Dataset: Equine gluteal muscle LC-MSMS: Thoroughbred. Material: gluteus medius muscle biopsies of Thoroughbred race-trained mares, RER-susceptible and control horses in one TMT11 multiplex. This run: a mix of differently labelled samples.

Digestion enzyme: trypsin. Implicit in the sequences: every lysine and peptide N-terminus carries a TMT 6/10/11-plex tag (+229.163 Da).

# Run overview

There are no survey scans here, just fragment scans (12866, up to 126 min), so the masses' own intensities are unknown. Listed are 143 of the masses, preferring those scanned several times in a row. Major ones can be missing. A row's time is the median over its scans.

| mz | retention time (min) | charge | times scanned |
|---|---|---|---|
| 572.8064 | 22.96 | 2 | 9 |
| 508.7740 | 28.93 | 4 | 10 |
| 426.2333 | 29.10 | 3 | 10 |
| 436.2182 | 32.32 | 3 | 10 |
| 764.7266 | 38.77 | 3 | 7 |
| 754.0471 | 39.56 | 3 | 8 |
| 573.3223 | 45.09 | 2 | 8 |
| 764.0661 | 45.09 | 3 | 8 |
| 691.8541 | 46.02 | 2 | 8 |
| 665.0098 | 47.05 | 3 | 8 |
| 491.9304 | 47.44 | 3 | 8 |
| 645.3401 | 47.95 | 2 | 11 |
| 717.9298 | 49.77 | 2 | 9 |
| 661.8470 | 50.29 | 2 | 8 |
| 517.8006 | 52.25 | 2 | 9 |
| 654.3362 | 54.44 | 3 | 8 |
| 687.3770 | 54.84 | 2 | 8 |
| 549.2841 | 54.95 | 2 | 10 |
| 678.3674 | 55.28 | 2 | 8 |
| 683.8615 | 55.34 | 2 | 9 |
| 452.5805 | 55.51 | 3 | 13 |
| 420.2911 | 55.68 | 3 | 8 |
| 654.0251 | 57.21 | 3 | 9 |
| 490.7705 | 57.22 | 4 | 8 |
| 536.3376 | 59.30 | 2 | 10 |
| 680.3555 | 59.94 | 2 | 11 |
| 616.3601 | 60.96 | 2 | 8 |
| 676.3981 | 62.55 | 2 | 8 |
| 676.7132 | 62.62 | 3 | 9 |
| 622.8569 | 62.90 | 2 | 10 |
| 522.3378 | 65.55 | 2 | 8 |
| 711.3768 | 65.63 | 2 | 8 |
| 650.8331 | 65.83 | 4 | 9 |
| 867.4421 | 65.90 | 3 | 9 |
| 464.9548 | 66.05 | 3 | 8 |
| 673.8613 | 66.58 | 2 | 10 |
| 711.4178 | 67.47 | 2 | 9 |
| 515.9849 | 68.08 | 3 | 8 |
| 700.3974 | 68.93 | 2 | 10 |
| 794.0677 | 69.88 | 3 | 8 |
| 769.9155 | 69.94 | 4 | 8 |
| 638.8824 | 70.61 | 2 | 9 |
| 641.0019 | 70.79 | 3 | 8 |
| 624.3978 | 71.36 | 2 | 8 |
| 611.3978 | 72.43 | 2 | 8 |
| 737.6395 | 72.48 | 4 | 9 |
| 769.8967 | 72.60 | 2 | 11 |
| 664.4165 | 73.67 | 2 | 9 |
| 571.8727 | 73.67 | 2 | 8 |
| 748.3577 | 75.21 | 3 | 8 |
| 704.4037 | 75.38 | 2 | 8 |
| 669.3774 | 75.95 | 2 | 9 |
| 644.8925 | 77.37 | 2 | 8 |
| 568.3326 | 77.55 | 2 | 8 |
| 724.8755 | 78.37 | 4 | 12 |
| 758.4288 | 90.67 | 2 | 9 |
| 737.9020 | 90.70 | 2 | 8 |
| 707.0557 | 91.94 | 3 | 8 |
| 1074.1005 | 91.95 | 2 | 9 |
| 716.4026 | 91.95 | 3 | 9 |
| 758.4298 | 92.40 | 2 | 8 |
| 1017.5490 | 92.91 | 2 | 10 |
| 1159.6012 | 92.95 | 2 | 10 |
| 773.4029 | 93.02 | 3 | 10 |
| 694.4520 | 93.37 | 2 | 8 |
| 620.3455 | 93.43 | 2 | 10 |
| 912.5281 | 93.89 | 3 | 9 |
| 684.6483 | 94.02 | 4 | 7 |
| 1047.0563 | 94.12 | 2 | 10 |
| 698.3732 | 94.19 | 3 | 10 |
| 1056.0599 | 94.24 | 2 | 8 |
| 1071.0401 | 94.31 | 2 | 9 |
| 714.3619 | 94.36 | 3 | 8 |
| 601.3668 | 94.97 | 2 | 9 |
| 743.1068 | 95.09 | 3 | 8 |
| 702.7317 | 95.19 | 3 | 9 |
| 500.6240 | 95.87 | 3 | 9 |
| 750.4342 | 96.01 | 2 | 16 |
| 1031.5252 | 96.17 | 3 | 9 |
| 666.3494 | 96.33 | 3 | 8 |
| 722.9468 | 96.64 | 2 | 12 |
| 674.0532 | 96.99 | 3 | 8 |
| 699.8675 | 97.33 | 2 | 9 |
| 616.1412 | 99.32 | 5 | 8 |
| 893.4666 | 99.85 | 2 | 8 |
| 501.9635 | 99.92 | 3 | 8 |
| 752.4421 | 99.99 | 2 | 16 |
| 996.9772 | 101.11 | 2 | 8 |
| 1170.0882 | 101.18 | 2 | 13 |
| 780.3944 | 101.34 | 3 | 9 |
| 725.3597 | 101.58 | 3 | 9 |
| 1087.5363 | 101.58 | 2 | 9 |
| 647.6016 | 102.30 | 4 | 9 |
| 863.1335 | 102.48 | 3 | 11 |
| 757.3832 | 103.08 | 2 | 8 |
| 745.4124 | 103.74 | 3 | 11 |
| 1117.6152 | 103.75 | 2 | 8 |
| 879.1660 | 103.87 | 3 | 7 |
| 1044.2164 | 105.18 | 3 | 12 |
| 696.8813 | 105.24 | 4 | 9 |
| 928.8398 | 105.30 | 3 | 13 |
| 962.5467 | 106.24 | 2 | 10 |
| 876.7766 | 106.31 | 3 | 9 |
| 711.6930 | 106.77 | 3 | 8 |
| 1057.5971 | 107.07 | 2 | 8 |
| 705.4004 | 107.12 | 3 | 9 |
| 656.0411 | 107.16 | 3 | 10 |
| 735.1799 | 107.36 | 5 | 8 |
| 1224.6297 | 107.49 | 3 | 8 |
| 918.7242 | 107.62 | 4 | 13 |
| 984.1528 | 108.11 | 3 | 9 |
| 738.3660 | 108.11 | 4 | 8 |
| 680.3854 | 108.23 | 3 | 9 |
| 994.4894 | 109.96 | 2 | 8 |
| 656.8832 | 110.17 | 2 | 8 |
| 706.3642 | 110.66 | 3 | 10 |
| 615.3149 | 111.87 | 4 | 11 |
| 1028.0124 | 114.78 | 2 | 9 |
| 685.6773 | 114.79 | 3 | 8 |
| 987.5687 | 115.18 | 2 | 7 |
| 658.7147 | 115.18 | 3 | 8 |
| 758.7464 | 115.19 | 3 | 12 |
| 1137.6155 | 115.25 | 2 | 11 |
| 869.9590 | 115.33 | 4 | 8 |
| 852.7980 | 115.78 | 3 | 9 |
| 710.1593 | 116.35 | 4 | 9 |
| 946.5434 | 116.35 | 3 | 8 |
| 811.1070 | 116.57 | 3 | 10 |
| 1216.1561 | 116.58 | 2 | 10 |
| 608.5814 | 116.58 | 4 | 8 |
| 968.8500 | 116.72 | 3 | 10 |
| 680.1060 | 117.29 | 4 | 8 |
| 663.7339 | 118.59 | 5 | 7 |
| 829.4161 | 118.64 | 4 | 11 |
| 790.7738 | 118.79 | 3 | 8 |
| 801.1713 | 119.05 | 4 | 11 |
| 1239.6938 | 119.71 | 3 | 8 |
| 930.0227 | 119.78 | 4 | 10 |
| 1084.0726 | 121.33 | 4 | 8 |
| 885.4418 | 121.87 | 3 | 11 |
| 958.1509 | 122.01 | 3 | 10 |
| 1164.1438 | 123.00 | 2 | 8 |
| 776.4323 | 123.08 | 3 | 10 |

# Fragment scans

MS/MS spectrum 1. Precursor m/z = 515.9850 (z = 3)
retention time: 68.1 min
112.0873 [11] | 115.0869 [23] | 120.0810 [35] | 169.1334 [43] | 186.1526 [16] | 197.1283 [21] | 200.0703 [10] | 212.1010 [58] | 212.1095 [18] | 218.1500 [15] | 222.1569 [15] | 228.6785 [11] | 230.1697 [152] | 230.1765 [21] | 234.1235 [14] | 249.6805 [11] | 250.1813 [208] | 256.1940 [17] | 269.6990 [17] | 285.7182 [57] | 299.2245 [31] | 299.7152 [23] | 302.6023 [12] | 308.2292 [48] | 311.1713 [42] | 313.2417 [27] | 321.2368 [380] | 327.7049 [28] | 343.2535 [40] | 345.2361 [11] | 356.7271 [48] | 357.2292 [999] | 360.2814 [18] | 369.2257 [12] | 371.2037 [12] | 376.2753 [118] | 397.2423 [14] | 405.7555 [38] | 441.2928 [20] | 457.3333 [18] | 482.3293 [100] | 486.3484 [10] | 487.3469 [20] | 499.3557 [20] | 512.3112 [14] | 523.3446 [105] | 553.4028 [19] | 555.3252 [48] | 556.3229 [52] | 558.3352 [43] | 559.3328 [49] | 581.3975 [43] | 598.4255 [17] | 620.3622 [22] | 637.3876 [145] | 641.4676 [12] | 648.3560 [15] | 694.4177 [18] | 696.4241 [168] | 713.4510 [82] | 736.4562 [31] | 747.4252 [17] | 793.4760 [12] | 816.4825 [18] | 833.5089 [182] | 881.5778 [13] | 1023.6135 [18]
Annotated peaks: 376.2753 -> y1 +K; 523.3446 -> y2 +F; 637.3876 -> y3 +N; 736.4562 -> y4 +V; 833.5089 -> y5 +P; 343.2535 -> b1 +L; 499.3557 -> b2 +R; 250.1813 -> b2++; 598.4255 -> b3 +V; 299.7152 -> b3++; 713.4510 -> b4 +D; 357.2292 -> b4++; 405.7555 -> b5++ +P; 1023.6135 -> b7 +VN; 512.3112 -> b7++; 620.3622 -> y3-NH3; 816.4825 -> y5-NH3; 482.3293 -> b2-NH3; 581.3975 -> b3-NH3; 696.4241 -> b4-NH3; 793.4760 -> b5-NH3; 397.2423 -> b5-NH3++; 169.1334 -> internal PV-CO; 197.1283 -> internal PV; 311.1713 -> internal PVN; 371.2037 -> internal RVD; 112.0873 -> imm. R-NH3; 120.0810 -> imm. F; 230.1697 -> intact tag
Rank 1: LRVDPVNFK
Probability correct: 99%

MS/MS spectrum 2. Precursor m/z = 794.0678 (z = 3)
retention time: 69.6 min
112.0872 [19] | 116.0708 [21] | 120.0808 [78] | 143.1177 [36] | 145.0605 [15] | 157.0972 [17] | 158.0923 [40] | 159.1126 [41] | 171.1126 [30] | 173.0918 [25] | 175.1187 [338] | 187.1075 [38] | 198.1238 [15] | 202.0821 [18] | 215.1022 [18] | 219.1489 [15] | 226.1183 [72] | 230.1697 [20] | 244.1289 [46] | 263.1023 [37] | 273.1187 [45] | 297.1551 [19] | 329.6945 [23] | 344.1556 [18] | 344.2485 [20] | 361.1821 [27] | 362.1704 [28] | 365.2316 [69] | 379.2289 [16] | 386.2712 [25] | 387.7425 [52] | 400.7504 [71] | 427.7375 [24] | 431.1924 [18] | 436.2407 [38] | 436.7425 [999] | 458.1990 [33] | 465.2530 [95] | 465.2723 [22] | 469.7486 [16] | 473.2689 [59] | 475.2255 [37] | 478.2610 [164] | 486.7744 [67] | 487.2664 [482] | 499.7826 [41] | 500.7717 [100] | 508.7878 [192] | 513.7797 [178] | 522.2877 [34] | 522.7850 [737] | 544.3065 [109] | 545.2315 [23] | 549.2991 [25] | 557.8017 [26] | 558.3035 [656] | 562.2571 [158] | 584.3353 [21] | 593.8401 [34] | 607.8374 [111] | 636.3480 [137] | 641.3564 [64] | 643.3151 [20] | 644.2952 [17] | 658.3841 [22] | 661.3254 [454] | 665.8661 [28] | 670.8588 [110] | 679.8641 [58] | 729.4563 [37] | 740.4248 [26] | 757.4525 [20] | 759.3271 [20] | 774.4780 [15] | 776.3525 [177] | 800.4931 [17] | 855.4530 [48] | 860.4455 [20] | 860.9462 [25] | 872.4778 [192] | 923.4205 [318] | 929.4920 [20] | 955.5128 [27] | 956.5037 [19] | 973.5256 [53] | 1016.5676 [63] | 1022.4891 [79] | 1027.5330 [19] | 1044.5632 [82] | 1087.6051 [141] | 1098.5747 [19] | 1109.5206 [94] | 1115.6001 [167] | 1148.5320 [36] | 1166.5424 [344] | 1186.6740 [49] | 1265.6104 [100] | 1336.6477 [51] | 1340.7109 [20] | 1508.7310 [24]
Annotated peaks: 175.1187 -> y1 +R; 361.1821 -> y3 +AD; 475.2255 -> y4 +N; 562.2571 -> y5 +S; 661.3254 -> y6 +V; 776.3525 -> y7 +D; 923.4205 -> y8 +F; 1022.4891 -> y9 +V; 1109.5206 -> y10 +S; 1166.5424 -> y11 +G; 1265.6104 -> y12 +V; 1336.6477 -> y13 +A; 1508.7310 -> y15 +TA; 386.2712 -> b1 +R; 658.3841 -> b5; 329.6945 -> b5++; 757.4525 -> b6 +V; 379.2289 -> b6++; 872.4778 -> b7 +D; 436.7425 -> b7++; 973.5256 -> b8 +T; 487.2664 -> b8++; 1044.5632 -> b9 +A; 522.7850 -> b9++; 1115.6001 -> b10 +A; 558.3035 -> b10++; 607.8374 -> b11++ +V; 636.3480 -> b12++ +G; 679.8641 -> b13++ +S; 860.4455 -> b16++ +VFD; 158.0923 -> y1-NH3; 273.1187 -> y2-NH3; 344.1556 -> y3-NH3; 458.1990 -> y4-NH3; 545.2315 -> y5-NH3; 643.3151 -> y6-H2O; 644.2952 -> y6-NH3; 759.3271 -> y7-NH3; 1148.5320 -> y11-H2O; 584.3353 -> b4-NH3; 641.3564 -> b5-NH3; 740.4248 -> b6-NH3; 855.4530 -> b7-NH3; 427.7375 -> b7-H2O++; 955.5128 -> b8-H2O; 956.5037 -> b8-NH3; 478.2610 -> b8-H2O++; 1027.5330 -> b9-NH3; 513.7797 -> b9-H2O++; 1098.5747 -> b10-NH3; 549.2991 -> b10-H2O++; 1340.7109 -> b13-H2O; 670.8588 -> b13-H2O++; 729.4563 -> a6; 1016.5676 -> a9; 1087.6051 -> a10; 143.1177 -> internal AV-CO; 145.0605 -> internal GS; 157.0972 -> internal GV; 159.1126 -> internal SV-CO; 171.1126 -> internal AV; 173.0918 -> internal TA; 187.1075 -> internal SV; 202.0821 -> internal SN; 215.1022 -> internal VD; 226.1183 -> internal TAA-H2O; 244.1289 -> internal TAA; 263.1023 -> internal FD; 362.1704 -> internal VFD; 112.0872 -> imm. R-NH3; 120.0808 -> imm. F; 230.1697 -> intact tag; 860.9462 -> b16++ iso1
Rank 1: RGTGGVDTAAVGSVFDVSNADR
Probability correct: 99%

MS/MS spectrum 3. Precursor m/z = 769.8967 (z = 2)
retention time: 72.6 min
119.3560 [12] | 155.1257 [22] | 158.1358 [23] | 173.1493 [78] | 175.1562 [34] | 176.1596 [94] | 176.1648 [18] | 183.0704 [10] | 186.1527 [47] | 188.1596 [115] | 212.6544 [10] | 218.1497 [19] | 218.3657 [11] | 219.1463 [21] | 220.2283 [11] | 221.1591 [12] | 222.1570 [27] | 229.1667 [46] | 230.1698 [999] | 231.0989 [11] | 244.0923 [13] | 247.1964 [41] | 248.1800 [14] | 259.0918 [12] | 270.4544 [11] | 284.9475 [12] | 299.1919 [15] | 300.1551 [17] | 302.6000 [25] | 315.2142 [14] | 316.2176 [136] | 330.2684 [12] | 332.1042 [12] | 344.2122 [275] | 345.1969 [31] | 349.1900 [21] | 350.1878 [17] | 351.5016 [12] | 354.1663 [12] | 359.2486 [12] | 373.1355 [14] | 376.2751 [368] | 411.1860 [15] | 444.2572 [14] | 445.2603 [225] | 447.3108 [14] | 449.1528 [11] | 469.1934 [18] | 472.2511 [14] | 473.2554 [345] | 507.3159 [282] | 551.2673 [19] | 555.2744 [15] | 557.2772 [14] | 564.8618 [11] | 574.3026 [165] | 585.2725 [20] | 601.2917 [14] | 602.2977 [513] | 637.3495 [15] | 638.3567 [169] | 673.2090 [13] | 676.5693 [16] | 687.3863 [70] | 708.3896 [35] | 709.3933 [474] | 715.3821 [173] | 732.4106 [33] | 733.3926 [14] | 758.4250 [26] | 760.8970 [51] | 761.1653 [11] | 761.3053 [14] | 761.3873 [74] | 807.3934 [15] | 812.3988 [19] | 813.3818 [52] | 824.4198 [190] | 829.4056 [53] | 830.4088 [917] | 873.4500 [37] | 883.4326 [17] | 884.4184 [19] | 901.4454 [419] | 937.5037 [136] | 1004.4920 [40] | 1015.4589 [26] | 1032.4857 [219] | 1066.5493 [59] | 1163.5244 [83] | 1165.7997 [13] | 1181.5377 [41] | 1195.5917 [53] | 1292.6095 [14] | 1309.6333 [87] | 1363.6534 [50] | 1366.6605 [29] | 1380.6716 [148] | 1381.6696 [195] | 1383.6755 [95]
Annotated peaks: 376.2751 -> y1 +K; 507.3159 -> y2 +M; 638.3567 -> y3 +M; 709.3933 -> y4 +A; 824.4198 -> y5 +D; 937.5037 -> y6 +L; 1066.5493 -> y7 +E; 1195.5917 -> y8 +E; 344.2122 -> b1 +N; 473.2554 -> b2 +E; 602.2977 -> b3 +E; 715.3821 -> b4 +L; 830.4088 -> b5 +D; 901.4454 -> b6 +A; 1032.4857 -> b7 +M; 1163.5244 -> b8 +M; 359.2486 -> y1-NH3; 807.3934 -> y5-NH3; 585.2725 -> b3-NH3; 812.3988 -> b5-H2O; 813.3818 -> b5-NH3; 883.4326 -> b6-H2O; 884.4184 -> b6-NH3; 1015.4589 -> b7-NH3; 316.2176 -> a1; 445.2603 -> a2; 574.3026 -> a3; 687.3863 -> a4; 873.4500 -> a6; 1004.4920 -> a7; 760.8970 -> precursor-H2O++; 761.3873 -> precursor-NH3++; 231.0989 -> internal EE-CO; 259.0918 -> internal EE; 300.1551 -> internal LDA; 449.1528 -> internal DAMM; 230.1698 -> intact tag
Rank 1: NEELDAMMK
Probability correct: 99%

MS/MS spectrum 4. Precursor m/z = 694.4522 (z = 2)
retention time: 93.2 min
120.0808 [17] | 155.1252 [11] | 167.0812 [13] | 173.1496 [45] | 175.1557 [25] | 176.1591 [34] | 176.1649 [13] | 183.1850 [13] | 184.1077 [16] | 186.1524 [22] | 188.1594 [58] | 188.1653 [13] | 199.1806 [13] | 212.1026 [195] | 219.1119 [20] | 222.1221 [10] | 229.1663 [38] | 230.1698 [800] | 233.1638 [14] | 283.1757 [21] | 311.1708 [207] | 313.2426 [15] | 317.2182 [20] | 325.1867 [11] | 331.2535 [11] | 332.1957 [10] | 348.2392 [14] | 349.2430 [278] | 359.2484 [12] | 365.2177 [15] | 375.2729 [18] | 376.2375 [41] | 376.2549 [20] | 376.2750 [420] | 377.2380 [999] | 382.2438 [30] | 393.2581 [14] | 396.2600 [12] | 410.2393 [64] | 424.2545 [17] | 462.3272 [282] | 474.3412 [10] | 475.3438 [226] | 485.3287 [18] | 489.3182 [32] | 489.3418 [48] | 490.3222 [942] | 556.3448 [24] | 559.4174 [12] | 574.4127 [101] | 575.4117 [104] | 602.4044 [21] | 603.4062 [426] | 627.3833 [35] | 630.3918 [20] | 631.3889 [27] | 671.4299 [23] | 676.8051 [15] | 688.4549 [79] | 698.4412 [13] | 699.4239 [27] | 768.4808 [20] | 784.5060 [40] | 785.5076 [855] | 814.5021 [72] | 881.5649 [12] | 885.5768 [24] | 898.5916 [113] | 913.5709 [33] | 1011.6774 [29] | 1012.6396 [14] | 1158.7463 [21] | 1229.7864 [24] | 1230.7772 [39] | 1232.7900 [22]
Annotated peaks: 376.2750 -> y1 +K; 475.3438 -> y2 +V; 574.4127 -> y3 +V; 688.4549 -> y4 +N; 785.5076 -> y5 +P; 393.2581 -> y5++; 898.5916 -> y6 +I; 1011.6774 -> y7 +I; 377.2380 -> b1 +F; 490.3222 -> b2 +I; 603.4062 -> b3 +I; 814.5021 -> b5 +PN; 913.5709 -> b6 +V; 1012.6396 -> b7 +V; 359.2484 -> y1-NH3; 671.4299 -> y4-NH3; 768.4808 -> y5-NH3; 881.5649 -> y6-NH3; 349.2430 -> a1; 462.3272 -> a2; 575.4117 -> a3; 885.5768 -> a6; 184.1077 -> internal PN-CO; 212.1026 -> internal PN; 311.1708 -> internal PNV; 325.1867 -> internal IPN; 410.2393 -> internal PNVV; 424.2545 -> internal IPNV; 120.0808 -> imm. F; 230.1698 -> intact tag
Rank 1: FIIPNVVK
Probability correct: 99%

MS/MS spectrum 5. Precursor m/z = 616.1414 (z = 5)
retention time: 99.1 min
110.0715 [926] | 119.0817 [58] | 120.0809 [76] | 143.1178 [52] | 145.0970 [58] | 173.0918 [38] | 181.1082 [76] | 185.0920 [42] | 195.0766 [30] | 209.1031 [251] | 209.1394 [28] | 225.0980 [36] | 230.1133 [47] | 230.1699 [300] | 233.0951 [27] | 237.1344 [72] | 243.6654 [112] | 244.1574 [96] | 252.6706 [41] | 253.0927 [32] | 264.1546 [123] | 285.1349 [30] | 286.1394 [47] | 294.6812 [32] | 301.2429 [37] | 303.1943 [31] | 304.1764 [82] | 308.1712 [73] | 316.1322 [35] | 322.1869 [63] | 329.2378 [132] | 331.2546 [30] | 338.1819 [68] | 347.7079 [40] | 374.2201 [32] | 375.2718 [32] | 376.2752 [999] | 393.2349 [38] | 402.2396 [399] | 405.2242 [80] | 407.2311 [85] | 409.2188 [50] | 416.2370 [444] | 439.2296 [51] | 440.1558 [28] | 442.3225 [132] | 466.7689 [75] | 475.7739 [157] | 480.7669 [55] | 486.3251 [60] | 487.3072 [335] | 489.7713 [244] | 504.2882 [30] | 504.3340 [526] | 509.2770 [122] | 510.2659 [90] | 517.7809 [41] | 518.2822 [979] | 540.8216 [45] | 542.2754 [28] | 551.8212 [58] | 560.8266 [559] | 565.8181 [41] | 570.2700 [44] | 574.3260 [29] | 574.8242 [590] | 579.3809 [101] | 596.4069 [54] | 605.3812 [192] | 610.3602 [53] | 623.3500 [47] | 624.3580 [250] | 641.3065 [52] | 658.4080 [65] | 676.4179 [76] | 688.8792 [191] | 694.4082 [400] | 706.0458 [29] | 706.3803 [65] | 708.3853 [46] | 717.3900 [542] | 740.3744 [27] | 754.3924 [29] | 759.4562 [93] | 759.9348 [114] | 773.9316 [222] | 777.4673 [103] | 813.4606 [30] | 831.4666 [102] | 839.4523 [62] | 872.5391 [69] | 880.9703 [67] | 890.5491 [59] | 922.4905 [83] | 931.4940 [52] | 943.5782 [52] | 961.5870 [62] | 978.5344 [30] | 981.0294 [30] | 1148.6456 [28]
Annotated peaks: 376.2752 -> y1 +K; 504.3340 -> y2 +Q; 252.6706 -> y2++; 605.3812 -> y3 +T; 303.1943 -> y3++; 676.4179 -> y4 +A; 777.4673 -> y5 +T; 890.5491 -> y6 +I; 961.5870 -> y7 +A; 329.2378 -> b1 +V; 442.3225 -> b2 +I; 579.3809 -> b3 +H; 694.4082 -> b4 +D; 347.7079 -> b4++; 831.4666 -> b5 +H; 416.2370 -> b5++; 978.5344 -> b6 +F; 489.7713 -> b6++; 518.2822 -> b7++ +G; 1148.6456 -> b8 +I; 574.8242 -> b8++; 624.3580 -> b9++ +V; 688.8792 -> b10++ +E; 717.3900 -> b11++ +G; 773.9316 -> b12++ +L; 839.4523 -> b13++ +M; 706.0458 -> b17+++; 486.3251 -> y2-H2O; 487.3072 -> y2-NH3; 244.1574 -> y2-NH3++; 294.6812 -> y3-NH3++; 658.4080 -> y4-H2O; 759.4562 -> y5-H2O; 872.5391 -> y6-H2O; 943.5782 -> y7-H2O; 540.8216 -> y8-H2O++; 813.4606 -> b5-H2O; 407.2311 -> b5-H2O++; 480.7669 -> b6-H2O++; 509.2770 -> b7-H2O++; 565.8181 -> b8-H2O++; 708.3853 -> b11-H2O++; 880.9703 -> b14-H2O++; 931.4940 -> b15-H2O++; 981.0294 -> b16-H2O++; 301.2429 -> a1; 145.0970 -> internal TA-CO; 173.0918 -> internal TA; 181.1082 -> internal HA-CO; 209.1031 -> internal HA; 209.1394 -> internal VH-CO; 225.0980 -> internal HD-CO; 230.1133 -> internal TQ; 233.0951 -> internal MT; 237.1344 -> internal VH; 253.0927 -> internal HD; 285.1349 -> internal HF; 286.1394 -> internal VEG; 308.1712 -> internal VHA; 322.1869 -> internal HAI; 338.1819 -> internal TVH; 409.2188 -> internal TVHA; 439.2296 -> internal TTVH; 110.0715 -> imm. H; 120.0809 -> imm. F; 230.1699 -> intact tag; 706.3803 -> b17+++ iso1
Rank 1: VIHDHFGIVEGLMTTVHAITATQK
Probability correct: 99%

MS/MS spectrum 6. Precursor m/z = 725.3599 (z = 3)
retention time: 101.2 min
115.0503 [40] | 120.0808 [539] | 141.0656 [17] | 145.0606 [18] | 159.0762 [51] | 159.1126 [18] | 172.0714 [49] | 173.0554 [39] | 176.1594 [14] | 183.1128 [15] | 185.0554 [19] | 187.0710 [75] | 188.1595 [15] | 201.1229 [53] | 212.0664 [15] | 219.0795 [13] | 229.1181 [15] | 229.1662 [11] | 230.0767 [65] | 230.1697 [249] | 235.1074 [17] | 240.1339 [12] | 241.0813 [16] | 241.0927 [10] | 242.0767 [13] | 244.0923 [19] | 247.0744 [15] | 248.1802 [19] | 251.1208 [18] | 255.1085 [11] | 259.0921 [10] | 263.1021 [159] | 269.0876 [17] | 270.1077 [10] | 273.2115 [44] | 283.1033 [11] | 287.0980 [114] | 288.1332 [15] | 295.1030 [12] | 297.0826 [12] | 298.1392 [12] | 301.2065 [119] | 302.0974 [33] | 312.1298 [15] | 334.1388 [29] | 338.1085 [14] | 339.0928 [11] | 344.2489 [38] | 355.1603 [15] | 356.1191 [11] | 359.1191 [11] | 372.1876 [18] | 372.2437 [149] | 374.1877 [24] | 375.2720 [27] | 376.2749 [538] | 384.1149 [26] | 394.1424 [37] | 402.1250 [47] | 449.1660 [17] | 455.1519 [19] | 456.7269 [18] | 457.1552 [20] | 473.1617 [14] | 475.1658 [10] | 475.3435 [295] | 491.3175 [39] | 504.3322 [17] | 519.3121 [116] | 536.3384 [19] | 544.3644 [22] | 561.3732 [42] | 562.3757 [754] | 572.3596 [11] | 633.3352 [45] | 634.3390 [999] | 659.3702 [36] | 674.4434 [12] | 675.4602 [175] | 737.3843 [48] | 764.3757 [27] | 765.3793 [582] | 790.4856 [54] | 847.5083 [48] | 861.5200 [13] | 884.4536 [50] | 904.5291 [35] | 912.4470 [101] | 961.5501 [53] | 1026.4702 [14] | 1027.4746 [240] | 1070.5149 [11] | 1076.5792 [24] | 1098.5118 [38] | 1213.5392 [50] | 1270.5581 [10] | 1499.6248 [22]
Annotated peaks: 376.2749 -> y1 +K; 475.3435 -> y2 +V; 562.3757 -> y3 +S; 675.4602 -> y4 +I; 790.4856 -> y5 +D; 847.5083 -> y6 +G; 904.5291 -> y7 +G; 961.5501 -> y8 +G; 1076.5792 -> y9 +D; 301.2065 -> b1 +A; 372.2437 -> b2 +A; 519.3121 -> b3 +F; 634.3390 -> b4 +D; 765.3793 -> b5 +M; 912.4470 -> b6 +F; 1027.4746 -> b7 +D; 1098.5118 -> b8 +A; 1213.5392 -> b9 +D; 1270.5581 -> b10 +G; 1499.6248 -> b13 +GGD; 544.3644 -> y3-H2O; 273.2115 -> a1; 344.2489 -> a2; 491.3175 -> a3; 737.3843 -> a5; 884.4536 -> a6; 1070.5149 -> a8; 115.0503 -> internal GG; 145.0606 -> internal DG-CO; 159.0762 -> internal DA-CO; 172.0714 -> internal GGG; 173.0554 -> internal DG; 183.1128 -> internal IS-H2O; 187.0710 -> internal DA; 201.1229 -> internal IS; 219.0795 -> internal DM-CO; 229.1181 -> internal DI; 230.0767 -> internal DGG; 235.1074 -> internal FD-CO; 244.0923 -> internal ADG; 247.0744 -> internal DM; 263.1021 -> internal FD; 287.0980 -> internal DGGG; 302.0974 -> internal DAD; 334.1388 -> internal AFD; 359.1191 -> internal DADG; 394.1424 -> internal FDM; 449.1660 -> internal FDAD; 120.0808 -> imm. F; 230.1697 -> intact tag
Rank 1: AAFDMFDADGGGDISVK
Probability correct: 99%

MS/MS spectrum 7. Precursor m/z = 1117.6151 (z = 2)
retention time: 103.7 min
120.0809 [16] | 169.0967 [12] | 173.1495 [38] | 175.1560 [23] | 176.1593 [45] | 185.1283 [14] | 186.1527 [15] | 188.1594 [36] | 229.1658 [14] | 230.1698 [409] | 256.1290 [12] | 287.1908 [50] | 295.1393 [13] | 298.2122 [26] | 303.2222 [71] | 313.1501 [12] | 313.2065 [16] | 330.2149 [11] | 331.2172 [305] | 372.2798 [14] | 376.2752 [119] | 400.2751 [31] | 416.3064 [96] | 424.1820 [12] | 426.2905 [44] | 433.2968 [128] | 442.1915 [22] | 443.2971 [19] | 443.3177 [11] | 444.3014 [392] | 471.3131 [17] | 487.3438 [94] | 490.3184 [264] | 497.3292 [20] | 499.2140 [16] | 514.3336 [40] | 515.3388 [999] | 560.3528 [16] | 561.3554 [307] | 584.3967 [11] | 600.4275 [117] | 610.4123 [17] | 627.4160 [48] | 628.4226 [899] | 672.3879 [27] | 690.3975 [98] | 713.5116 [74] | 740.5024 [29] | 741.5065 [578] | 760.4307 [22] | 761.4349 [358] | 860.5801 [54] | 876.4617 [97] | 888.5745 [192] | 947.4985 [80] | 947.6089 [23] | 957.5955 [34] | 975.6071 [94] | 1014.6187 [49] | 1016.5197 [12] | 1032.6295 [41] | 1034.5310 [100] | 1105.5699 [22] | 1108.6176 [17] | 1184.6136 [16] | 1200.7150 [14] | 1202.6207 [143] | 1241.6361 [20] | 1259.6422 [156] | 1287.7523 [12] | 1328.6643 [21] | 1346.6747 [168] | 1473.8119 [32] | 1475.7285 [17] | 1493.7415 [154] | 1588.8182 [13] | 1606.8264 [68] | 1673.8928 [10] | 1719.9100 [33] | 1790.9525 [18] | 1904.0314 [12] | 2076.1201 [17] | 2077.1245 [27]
Annotated peaks: 376.2752 -> y1 +K; 433.2968 -> y2 +G; 490.3184 -> y3 +G; 561.3554 -> y4 +A; 690.3975 -> y5 +E; 761.4349 -> y6 +A; 876.4617 -> y7 +D; 947.4985 -> y8 +A; 1034.5310 -> y9 +S; 1105.5699 -> y10 +A; 1202.6207 -> y11 +P; 1259.6422 -> y12 +G; 1346.6747 -> y13 +S; 1493.7415 -> y14 +F; 1606.8264 -> y15 +L; 1719.9100 -> y16 +L; 1790.9525 -> y17 +A; 1904.0314 -> y18 +L; 331.2172 -> b1 +T; 444.3014 -> b2 +L; 515.3388 -> b3 +A; 628.4226 -> b4 +L; 741.5065 -> b5 +L; 888.5745 -> b6 +F; 975.6071 -> b7 +S; 1032.6295 -> b8 +G; 1200.7150 -> b10 +PA; 1287.7523 -> b11 +S; 1473.8119 -> b13 +AD; 1673.8928 -> b15 +AE; 672.3879 -> y5-H2O; 1016.5197 -> y9-H2O; 1184.6136 -> y11-H2O; 1241.6361 -> y12-H2O; 1328.6643 -> y13-H2O; 1475.7285 -> y14-H2O; 1588.8182 -> y15-H2O; 426.2905 -> b2-H2O; 497.3292 -> b3-H2O; 610.4123 -> b4-H2O; 957.5955 -> b7-H2O; 1014.6187 -> b8-H2O; 303.2222 -> a1; 416.3064 -> a2; 487.3438 -> a3; 600.4275 -> a4; 713.5116 -> a5; 860.5801 -> a6; 947.6089 -> a7; 1108.6176 -> precursor-H2O++; 169.0967 -> internal PA; 185.1283 -> internal LA; 256.1290 -> internal PAS; 298.2122 -> internal LAL; 313.1501 -> internal SGPA; 442.1915 -> internal PASAD; 120.0809 -> imm. F; 230.1698 -> intact tag
Rank 1: TLALLFSGPASADAEAGGK
Probability correct: 99%

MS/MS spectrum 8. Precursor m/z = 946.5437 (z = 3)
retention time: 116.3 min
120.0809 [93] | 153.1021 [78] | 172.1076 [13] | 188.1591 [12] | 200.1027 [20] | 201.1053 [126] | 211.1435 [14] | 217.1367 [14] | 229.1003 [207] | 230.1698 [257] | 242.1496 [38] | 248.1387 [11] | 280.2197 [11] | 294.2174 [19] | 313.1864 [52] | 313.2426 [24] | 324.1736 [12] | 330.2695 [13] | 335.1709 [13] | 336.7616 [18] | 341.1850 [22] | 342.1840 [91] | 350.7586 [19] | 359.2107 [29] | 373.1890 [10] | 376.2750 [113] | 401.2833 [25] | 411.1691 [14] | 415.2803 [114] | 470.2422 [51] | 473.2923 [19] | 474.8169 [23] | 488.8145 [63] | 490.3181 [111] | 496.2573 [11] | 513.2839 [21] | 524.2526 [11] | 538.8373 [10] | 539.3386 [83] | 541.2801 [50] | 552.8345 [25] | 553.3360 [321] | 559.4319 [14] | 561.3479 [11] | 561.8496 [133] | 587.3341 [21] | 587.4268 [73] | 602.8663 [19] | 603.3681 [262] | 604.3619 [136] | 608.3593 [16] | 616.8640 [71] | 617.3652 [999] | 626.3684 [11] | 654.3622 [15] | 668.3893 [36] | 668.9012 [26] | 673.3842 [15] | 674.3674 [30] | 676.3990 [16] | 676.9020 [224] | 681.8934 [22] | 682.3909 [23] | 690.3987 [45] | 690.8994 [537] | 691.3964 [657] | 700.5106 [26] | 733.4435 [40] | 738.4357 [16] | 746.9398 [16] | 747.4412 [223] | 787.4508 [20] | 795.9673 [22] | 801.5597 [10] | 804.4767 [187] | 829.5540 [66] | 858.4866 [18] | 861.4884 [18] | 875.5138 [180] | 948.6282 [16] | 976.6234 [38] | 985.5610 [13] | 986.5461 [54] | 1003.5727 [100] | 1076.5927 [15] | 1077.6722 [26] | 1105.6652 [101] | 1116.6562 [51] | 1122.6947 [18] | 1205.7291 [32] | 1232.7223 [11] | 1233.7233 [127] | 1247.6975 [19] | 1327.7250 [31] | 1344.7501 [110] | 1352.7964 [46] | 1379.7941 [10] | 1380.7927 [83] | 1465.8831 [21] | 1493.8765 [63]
Annotated peaks: 376.2750 -> y1 +K; 490.3181 -> y2 +N; 604.3619 -> y3 +N; 691.3964 -> y4 +S; 804.4767 -> y5 +I; 875.5138 -> y6 +A; 1003.5727 -> y7 +Q; 1116.6562 -> y8 +L; 1247.6975 -> y9 +M; 1344.7501 -> y10 +P; 587.4268 -> b1 +K; 294.2174 -> b1++; 700.5106 -> b2 +I; 350.7586 -> b2++; 829.5540 -> b3 +E; 415.2803 -> b3++; 976.6234 -> b4 +F; 488.8145 -> b4++; 1105.6652 -> b5 +E; 553.3360 -> b5++; 1233.7233 -> b6 +Q; 617.3652 -> b6++; 1380.7927 -> b7 +F; 690.8994 -> b7++; 1493.8765 -> b8 +L; 747.4412 -> b8++; 795.9673 -> b9++ +P; 861.4884 -> b10++ +M; 473.2923 -> y2-NH3; 587.3341 -> y3-NH3; 673.3842 -> y4-H2O; 674.3674 -> y4-NH3; 787.4508 -> y5-NH3; 858.4866 -> y6-NH3; 985.5610 -> y7-H2O; 986.5461 -> y7-NH3; 1327.7250 -> y10-NH3; 608.3593 -> b6-H2O++; 681.8934 -> b7-H2O++; 682.3909 -> b7-NH3++; 738.4357 -> b8-H2O++; 559.4319 -> a1; 801.5597 -> a3; 948.6282 -> a4; 1077.6722 -> a5; 1205.7291 -> a6; 1352.7964 -> a7; 1465.8831 -> a8; 172.1076 -> internal QA-CO; 200.1027 -> internal QA; 201.1053 -> internal PM-CO; 211.1435 -> internal LP; 229.1003 -> internal PM; 242.1496 -> internal LQ; 313.1864 -> internal LQA; 342.1840 -> internal LPM; 373.1890 -> internal MLQ; 470.2422 -> internal PMLQ; 541.2801 -> internal PMLQA; 654.3622 -> internal PMLQAI; 120.0809 -> imm. F; 230.1698 -> intact tag
Rank 1: KIEFEQFLPMLQAISNNK
Probability correct: 99%

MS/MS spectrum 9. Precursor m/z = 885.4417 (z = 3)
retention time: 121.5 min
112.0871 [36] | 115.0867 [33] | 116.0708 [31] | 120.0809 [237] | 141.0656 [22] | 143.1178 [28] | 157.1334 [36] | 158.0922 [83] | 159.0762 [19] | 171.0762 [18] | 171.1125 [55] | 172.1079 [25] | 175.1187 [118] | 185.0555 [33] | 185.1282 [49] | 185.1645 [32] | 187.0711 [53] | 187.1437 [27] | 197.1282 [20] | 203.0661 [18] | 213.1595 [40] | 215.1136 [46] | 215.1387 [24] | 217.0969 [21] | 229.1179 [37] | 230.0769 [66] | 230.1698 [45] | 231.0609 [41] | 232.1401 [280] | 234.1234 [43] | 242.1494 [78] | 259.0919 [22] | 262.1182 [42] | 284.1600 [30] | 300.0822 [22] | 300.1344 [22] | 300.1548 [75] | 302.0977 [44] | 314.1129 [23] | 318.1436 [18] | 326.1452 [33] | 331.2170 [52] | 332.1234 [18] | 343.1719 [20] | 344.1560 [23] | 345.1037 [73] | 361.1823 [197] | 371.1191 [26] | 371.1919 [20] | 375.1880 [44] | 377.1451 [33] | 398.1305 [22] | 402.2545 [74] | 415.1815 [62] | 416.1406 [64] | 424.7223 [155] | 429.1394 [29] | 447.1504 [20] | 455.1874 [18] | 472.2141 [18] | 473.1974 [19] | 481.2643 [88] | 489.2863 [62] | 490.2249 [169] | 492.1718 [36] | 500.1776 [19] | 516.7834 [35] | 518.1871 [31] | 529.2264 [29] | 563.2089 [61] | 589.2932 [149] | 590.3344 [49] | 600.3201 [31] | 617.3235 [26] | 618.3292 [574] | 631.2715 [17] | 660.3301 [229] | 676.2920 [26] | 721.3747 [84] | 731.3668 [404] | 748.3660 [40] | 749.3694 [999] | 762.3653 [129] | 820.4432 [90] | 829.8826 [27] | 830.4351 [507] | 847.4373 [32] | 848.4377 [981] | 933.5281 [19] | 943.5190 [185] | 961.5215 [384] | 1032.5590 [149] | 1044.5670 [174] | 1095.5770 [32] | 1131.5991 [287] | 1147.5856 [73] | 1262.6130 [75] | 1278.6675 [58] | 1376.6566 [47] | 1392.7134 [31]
Annotated peaks: 175.1187 -> y1 +R; 232.1401 -> y2 +G; 361.1823 -> y3 +E; 490.2249 -> y4 +E; 589.2932 -> y5 +V; 660.3301 -> y6 +A; 731.3668 -> y7 +A; 830.4351 -> y8 +V; 943.5190 -> y9 +I; 1044.5670 -> y10 +T; 1131.5991 -> y11 +S; 1278.6675 -> y12 +F; 1392.7134 -> y13 +N; 331.2170 -> b1 +T; 402.2545 -> b2 +A; 489.2863 -> b3 +S; 618.3292 -> b4 +E; 749.3694 -> b5 +M; 848.4377 -> b6 +V; 961.5215 -> b7 +L; 1032.5590 -> b8 +A; 1147.5856 -> b9 +D; 1262.6130 -> b10 +D; 1376.6566 -> b11 +N; 158.0922 -> y1-NH3; 215.1136 -> y2-NH3; 343.1719 -> y3-H2O; 344.1560 -> y3-NH3; 472.2141 -> y4-H2O; 473.1974 -> y4-NH3; 600.3201 -> b4-H2O; 590.3344 -> a4; 721.3747 -> a5; 820.4432 -> a6; 933.5281 -> a7; 141.0656 -> internal AS-H2O; 143.1178 -> internal VA-CO; 157.1334 -> internal LA-CO; 159.0762 -> internal AS; 171.1125 -> internal VA; 185.1282 -> internal LA; 185.1645 -> internal VL-CO; 187.0711 -> internal AD; 187.1437 -> internal TI-CO; 197.1282 -> internal TI-H2O; 203.0661 -> internal DD-CO; 213.1595 -> internal VL; 215.1387 -> internal TI; 229.1179 -> internal VE; 230.0769 -> internal DN; 231.0609 -> internal DD; 234.1234 -> internal NF-CO; 242.1494 -> internal VAA; 259.0919 -> internal EE; 262.1182 -> internal NF; 300.1548 -> internal LAD; 302.0977 -> internal ADD; 345.1037 -> internal DDN; 371.1919 -> internal AAVE; 377.1451 -> internal DNF; 415.1815 -> internal LADD; 416.1406 -> internal ADDN; 492.1718 -> internal DDNF; 112.0871 -> imm. R-NH3; 120.0809 -> imm. F; 230.1698 -> intact tag
Rank 1: TASEMVLADDNFSTIVAAVEEGR
Probability correct: 99%

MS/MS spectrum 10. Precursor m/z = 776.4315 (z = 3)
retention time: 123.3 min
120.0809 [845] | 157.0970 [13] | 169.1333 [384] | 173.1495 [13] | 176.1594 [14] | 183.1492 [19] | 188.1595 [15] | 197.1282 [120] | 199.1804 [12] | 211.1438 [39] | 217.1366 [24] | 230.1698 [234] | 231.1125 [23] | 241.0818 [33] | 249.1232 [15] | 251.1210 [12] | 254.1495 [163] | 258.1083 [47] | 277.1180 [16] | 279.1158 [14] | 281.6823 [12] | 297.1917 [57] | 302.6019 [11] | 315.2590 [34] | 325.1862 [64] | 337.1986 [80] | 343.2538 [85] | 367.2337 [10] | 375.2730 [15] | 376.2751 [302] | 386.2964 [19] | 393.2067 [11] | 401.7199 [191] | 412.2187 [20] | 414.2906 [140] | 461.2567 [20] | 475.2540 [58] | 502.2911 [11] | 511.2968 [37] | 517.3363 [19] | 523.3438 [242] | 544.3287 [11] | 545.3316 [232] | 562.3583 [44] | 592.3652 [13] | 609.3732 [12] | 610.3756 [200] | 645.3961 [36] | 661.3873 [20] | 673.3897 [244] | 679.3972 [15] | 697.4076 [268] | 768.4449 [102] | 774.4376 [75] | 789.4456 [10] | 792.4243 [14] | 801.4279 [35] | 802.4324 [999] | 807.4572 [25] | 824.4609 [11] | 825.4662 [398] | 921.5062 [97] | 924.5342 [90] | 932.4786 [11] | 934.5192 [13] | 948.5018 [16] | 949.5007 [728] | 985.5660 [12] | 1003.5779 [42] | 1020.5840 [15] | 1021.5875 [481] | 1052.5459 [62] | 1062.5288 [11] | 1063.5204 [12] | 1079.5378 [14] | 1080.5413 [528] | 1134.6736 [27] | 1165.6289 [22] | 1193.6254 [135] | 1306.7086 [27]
Annotated peaks: 376.2751 -> y1 +K; 523.3438 -> y2 +F; 610.3756 -> y3 +S; 697.4076 -> y4 +S; 768.4449 -> y5 +A; 825.4662 -> y6 +G; 924.5342 -> y7 +V; 1021.5875 -> y8 +P; 511.2968 -> y8++; 1134.6736 -> y9 +L; 343.2538 -> b1 +L; 414.2906 -> b2 +A; 545.3316 -> b3 +M; 673.3897 -> b4 +Q; 802.4324 -> b5 +E; 949.5007 -> b6 +F; 1080.5413 -> b7 +M; 1193.6254 -> b8 +I; 1306.7086 -> b9 +L; 592.3652 -> y3-H2O; 679.3972 -> y4-H2O; 807.4572 -> y6-H2O; 1003.5779 -> y8-H2O; 502.2911 -> y8-H2O++; 948.5018 -> y15-H2O++; 932.4786 -> b6-NH3; 1062.5288 -> b7-H2O; 1063.5204 -> b7-NH3; 315.2590 -> a1; 386.2964 -> a2; 517.3363 -> a3; 645.3961 -> a4; 774.4376 -> a5; 921.5062 -> a6; 1052.5459 -> a7; 1165.6289 -> a8; 157.0970 -> internal VG; 169.1333 -> internal PV-CO; 183.1492 -> internal LP-CO; 197.1282 -> internal PV; 211.1438 -> internal LP; 249.1232 -> internal EF-CO; 251.1210 -> internal FM-CO; 254.1495 -> internal PVG; 258.1083 -> internal QE; 277.1180 -> internal EF; 279.1158 -> internal FM; 325.1862 -> internal PVGA; 367.2337 -> internal LPVG; 412.2187 -> internal PVGAS; 120.0809 -> imm. F; 230.1698 -> intact tag
Rank 1: LAMQEFMILPVGASSFK
Probability correct: 99%

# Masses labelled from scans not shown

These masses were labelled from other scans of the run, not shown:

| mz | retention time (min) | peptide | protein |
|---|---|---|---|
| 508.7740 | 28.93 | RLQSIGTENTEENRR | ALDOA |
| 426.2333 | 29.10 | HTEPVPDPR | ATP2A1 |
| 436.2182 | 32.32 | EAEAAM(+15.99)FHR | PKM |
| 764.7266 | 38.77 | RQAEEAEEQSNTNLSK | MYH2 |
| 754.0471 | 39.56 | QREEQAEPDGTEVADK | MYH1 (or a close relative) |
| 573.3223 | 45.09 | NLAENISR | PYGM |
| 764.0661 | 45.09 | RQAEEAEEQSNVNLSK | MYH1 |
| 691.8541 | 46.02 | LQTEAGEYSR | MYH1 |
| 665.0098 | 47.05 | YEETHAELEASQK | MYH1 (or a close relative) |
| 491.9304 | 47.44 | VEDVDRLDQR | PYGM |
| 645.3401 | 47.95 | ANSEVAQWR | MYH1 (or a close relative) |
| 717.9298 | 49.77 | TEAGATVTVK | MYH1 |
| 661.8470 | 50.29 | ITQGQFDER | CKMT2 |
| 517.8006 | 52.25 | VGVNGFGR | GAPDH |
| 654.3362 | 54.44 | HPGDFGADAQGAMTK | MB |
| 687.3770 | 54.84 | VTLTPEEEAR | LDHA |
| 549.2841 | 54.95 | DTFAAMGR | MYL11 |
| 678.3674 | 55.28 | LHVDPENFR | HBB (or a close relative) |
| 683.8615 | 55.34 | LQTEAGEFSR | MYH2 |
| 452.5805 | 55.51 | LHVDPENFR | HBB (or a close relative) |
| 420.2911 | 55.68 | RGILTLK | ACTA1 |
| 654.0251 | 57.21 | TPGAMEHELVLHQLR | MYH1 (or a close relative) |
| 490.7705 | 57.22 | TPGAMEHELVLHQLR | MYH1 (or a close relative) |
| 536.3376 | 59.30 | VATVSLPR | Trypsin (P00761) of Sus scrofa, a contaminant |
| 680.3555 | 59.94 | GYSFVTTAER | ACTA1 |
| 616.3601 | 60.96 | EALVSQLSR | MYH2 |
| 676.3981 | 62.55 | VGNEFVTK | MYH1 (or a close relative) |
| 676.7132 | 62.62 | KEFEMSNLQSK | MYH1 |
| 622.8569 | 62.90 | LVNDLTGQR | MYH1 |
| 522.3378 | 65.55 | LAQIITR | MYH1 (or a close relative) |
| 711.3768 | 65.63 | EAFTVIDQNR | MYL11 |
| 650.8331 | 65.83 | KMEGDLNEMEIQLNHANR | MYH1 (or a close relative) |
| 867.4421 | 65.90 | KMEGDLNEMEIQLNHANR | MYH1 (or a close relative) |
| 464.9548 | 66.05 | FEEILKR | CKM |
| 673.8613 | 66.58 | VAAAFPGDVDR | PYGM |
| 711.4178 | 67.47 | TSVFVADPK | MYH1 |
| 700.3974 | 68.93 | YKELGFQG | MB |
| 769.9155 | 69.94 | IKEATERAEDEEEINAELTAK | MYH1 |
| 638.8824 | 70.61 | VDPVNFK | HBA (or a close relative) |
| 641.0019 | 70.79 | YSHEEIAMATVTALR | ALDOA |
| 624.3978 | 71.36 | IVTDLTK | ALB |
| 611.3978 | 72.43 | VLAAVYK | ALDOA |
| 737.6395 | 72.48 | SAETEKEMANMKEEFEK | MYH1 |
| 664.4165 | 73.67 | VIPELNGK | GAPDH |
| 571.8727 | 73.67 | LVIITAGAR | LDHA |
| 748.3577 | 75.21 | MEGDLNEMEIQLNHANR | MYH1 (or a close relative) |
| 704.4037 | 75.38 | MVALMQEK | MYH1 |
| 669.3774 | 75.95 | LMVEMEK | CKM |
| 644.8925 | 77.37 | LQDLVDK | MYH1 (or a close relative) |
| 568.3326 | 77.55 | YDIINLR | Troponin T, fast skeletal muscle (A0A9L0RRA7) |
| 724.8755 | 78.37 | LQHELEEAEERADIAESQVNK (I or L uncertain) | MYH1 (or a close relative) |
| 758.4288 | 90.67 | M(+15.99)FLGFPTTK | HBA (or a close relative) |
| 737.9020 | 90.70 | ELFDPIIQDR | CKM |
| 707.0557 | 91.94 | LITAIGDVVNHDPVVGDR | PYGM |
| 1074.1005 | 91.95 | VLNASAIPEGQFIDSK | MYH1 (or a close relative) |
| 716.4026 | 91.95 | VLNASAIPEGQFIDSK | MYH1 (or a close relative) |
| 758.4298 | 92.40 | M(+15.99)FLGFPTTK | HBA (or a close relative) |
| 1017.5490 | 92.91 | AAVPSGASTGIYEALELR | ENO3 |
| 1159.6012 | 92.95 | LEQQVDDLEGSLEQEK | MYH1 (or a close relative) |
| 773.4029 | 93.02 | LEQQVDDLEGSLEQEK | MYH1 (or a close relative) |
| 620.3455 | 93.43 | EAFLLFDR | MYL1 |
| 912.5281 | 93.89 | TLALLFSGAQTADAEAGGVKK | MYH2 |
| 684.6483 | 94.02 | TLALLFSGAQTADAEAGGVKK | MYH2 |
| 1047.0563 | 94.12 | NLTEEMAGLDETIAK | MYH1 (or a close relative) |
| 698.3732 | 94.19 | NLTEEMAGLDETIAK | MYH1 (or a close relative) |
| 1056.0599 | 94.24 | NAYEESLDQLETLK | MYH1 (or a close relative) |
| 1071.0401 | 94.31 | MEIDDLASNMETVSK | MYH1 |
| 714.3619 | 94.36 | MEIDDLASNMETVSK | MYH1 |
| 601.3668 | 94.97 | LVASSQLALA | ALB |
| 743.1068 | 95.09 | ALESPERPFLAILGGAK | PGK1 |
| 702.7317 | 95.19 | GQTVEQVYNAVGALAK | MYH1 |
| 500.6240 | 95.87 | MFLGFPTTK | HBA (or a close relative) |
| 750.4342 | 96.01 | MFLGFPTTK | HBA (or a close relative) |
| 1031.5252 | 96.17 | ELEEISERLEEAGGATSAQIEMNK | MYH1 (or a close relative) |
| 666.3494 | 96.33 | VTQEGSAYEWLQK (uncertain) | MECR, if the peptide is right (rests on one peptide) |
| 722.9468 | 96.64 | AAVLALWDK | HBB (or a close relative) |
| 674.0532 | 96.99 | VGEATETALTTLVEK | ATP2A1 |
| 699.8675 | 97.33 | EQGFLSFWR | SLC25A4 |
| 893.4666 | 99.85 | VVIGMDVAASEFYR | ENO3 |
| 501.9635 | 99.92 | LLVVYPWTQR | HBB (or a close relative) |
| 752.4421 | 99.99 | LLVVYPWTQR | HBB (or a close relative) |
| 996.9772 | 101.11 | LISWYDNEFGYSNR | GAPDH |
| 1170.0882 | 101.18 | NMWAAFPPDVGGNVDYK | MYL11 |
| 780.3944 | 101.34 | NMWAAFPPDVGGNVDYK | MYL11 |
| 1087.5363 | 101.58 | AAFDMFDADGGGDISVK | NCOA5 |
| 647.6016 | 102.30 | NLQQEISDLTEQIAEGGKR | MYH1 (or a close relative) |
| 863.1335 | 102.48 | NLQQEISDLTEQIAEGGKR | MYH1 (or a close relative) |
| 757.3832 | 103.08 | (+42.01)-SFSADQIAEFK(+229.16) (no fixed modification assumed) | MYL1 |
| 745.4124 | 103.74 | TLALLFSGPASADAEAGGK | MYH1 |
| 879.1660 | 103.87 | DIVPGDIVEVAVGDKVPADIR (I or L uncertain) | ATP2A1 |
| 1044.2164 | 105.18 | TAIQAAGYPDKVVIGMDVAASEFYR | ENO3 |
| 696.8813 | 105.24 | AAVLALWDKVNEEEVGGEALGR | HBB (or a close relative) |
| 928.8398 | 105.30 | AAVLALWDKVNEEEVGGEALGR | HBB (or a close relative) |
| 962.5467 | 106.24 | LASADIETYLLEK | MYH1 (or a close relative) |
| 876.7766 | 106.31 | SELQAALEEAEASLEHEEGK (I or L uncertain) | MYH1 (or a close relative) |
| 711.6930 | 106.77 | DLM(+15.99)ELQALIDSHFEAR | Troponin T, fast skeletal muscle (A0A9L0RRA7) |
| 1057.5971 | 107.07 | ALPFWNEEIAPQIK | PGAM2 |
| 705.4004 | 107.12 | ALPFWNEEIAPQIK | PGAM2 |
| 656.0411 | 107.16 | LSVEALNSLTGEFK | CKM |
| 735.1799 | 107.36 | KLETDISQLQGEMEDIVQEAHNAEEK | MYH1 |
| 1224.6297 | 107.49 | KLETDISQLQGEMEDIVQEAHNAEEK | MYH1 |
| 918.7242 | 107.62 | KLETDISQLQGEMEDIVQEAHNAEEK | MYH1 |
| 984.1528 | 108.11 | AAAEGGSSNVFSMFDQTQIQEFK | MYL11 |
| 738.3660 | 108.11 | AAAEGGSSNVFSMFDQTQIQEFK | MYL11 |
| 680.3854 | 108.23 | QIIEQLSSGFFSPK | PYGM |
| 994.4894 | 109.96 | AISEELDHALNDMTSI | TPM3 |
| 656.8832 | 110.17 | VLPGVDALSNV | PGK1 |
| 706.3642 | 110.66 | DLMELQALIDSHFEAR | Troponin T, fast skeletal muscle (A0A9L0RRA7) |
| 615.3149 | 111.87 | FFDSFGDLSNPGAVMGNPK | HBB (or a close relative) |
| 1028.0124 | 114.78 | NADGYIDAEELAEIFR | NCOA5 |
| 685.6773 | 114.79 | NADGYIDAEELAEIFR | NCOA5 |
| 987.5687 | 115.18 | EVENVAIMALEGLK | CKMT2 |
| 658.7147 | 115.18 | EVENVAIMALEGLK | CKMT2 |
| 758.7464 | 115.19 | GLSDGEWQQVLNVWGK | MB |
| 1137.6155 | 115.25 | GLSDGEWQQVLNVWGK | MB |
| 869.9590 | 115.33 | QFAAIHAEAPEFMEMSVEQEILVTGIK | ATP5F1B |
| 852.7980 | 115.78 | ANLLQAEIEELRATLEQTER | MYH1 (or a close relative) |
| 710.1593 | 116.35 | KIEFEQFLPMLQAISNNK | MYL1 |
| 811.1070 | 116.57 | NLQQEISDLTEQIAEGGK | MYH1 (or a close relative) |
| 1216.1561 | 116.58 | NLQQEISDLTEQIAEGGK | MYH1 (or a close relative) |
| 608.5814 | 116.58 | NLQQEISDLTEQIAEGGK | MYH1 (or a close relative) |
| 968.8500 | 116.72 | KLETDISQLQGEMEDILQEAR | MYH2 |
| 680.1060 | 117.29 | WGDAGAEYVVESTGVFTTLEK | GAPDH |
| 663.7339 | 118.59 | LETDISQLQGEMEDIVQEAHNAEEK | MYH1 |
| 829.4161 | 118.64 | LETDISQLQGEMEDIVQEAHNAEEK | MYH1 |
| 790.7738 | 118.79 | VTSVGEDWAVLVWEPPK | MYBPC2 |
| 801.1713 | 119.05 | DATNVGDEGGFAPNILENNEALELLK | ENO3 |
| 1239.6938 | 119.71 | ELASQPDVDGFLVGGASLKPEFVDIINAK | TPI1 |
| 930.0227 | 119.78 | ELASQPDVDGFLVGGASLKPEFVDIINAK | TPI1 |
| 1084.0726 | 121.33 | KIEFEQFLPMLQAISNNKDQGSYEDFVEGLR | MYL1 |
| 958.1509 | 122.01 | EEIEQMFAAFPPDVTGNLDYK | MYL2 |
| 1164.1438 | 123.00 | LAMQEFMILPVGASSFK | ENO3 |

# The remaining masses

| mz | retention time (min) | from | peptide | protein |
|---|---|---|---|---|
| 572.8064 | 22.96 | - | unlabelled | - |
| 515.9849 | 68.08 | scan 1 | LRVDPVNFK | HBA (or a close relative) |
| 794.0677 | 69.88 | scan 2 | RGTGGVDTAAVGSVFDVSNADR | CKM |
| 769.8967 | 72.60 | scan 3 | NEELDAMMK | MYL11 |
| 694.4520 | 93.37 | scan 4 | FIIPNVVK | LDHA |
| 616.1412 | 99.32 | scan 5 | VIHDHFGIVEGLMTTVHAITATQK | GAPDH |
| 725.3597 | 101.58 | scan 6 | AAFDMFDADGGGDISVK | NCOA5 |
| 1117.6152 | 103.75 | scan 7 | TLALLFSGPASADAEAGGK | MYH1 |
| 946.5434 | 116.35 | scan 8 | KIEFEQFLPMLQAISNNK | MYL1 |
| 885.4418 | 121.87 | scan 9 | TASEMVLADDNFSTIVAAVEEGR | ATP2A1 |
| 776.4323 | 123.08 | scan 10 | LAMQEFMILPVGASSFK | ENO3 |

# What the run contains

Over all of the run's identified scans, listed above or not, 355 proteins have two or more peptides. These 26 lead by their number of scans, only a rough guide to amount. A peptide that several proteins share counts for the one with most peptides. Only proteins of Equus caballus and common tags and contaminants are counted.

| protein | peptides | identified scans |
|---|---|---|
| Myosin-1 (MYH1, Q8MJV0) | 166 | 1781 |
| Titin (TTN, A0A5F5PKC5) | 434 | 679 |
| Alpha-1,4 glucan phosphorylase (PYGM, B9A9U9) | 55 | 334 |
| Creatine kinase M-type (CKM, F7BR99) | 23 | 309 |
| Nebulin (NEB, F6U1P4) | 143 | 296 |
| Fructose-bisphosphate aldolase (ALDOA, A0A3Q2L254) | 26 | 282 |
| Hemoglobin subunit beta (HBB, P02062) | 12 | 279 |
| Myosin-2 (MYH2, Q8MJV1) | 36 | 274 |
| Beta-enolase (ENO3, F7C959) | 23 | 274 |
| Myosin-7 (MYH7, Q8MJU9) | 80 | 273 |
| Glyceraldehyde-3-phosphate dehydrogenase (GAPDH, A0A9L0SCR2) | 15 | 241 |
| Calcium-transporting ATPase (ATP2A1, A0A5F5PZQ9) | 35 | 232 |
| Myosin-binding protein C, fast-type (MYBPC2, A0A9L0SFH1) | 50 | 205 |
| Actin, alpha skeletal muscle (ACTA1, A0A090BWQ4) | 23 | 198 |
| Myosin light chain 11 (MYL11, A0A9L0RRT1) | 19 | 189 |
| Pyruvate kinase (PKM, A0A5F5PZ03) | 30 | 182 |
| Myosin light chain 1/3, skeletal muscle isoform (MYL1, F6ZGD1) | 17 | 160 |
| Myoglobin (MB, P68082) | 10 | 139 |
| Hemoglobin subunit alpha (HBA, P01958) | 9 | 132 |
| Tropomyosin 2 (TPM2, A0A3Q2H546) | 29 | 122 |
| Phosphoglucomutase-1 (PGM1, F6X8Q2) | 28 | 121 |
| Phosphoglycerate kinase 1 (PGK1, P00559) | 21 | 113 |
| Troponin T, fast skeletal muscle (A0A9L0RRA7) | 18 | 108 |
| Immunoglobulin-like and fibronectin type III domain-containing protein 1 (A0A3Q2HDI2) | 60 | 107 |
| Myomesin 2 (MYOM2, A0A9R1SHI9) | 41 | 105 |
| Glutathione S-transferase (A0A3Q2I9R9) | 21 | 101 |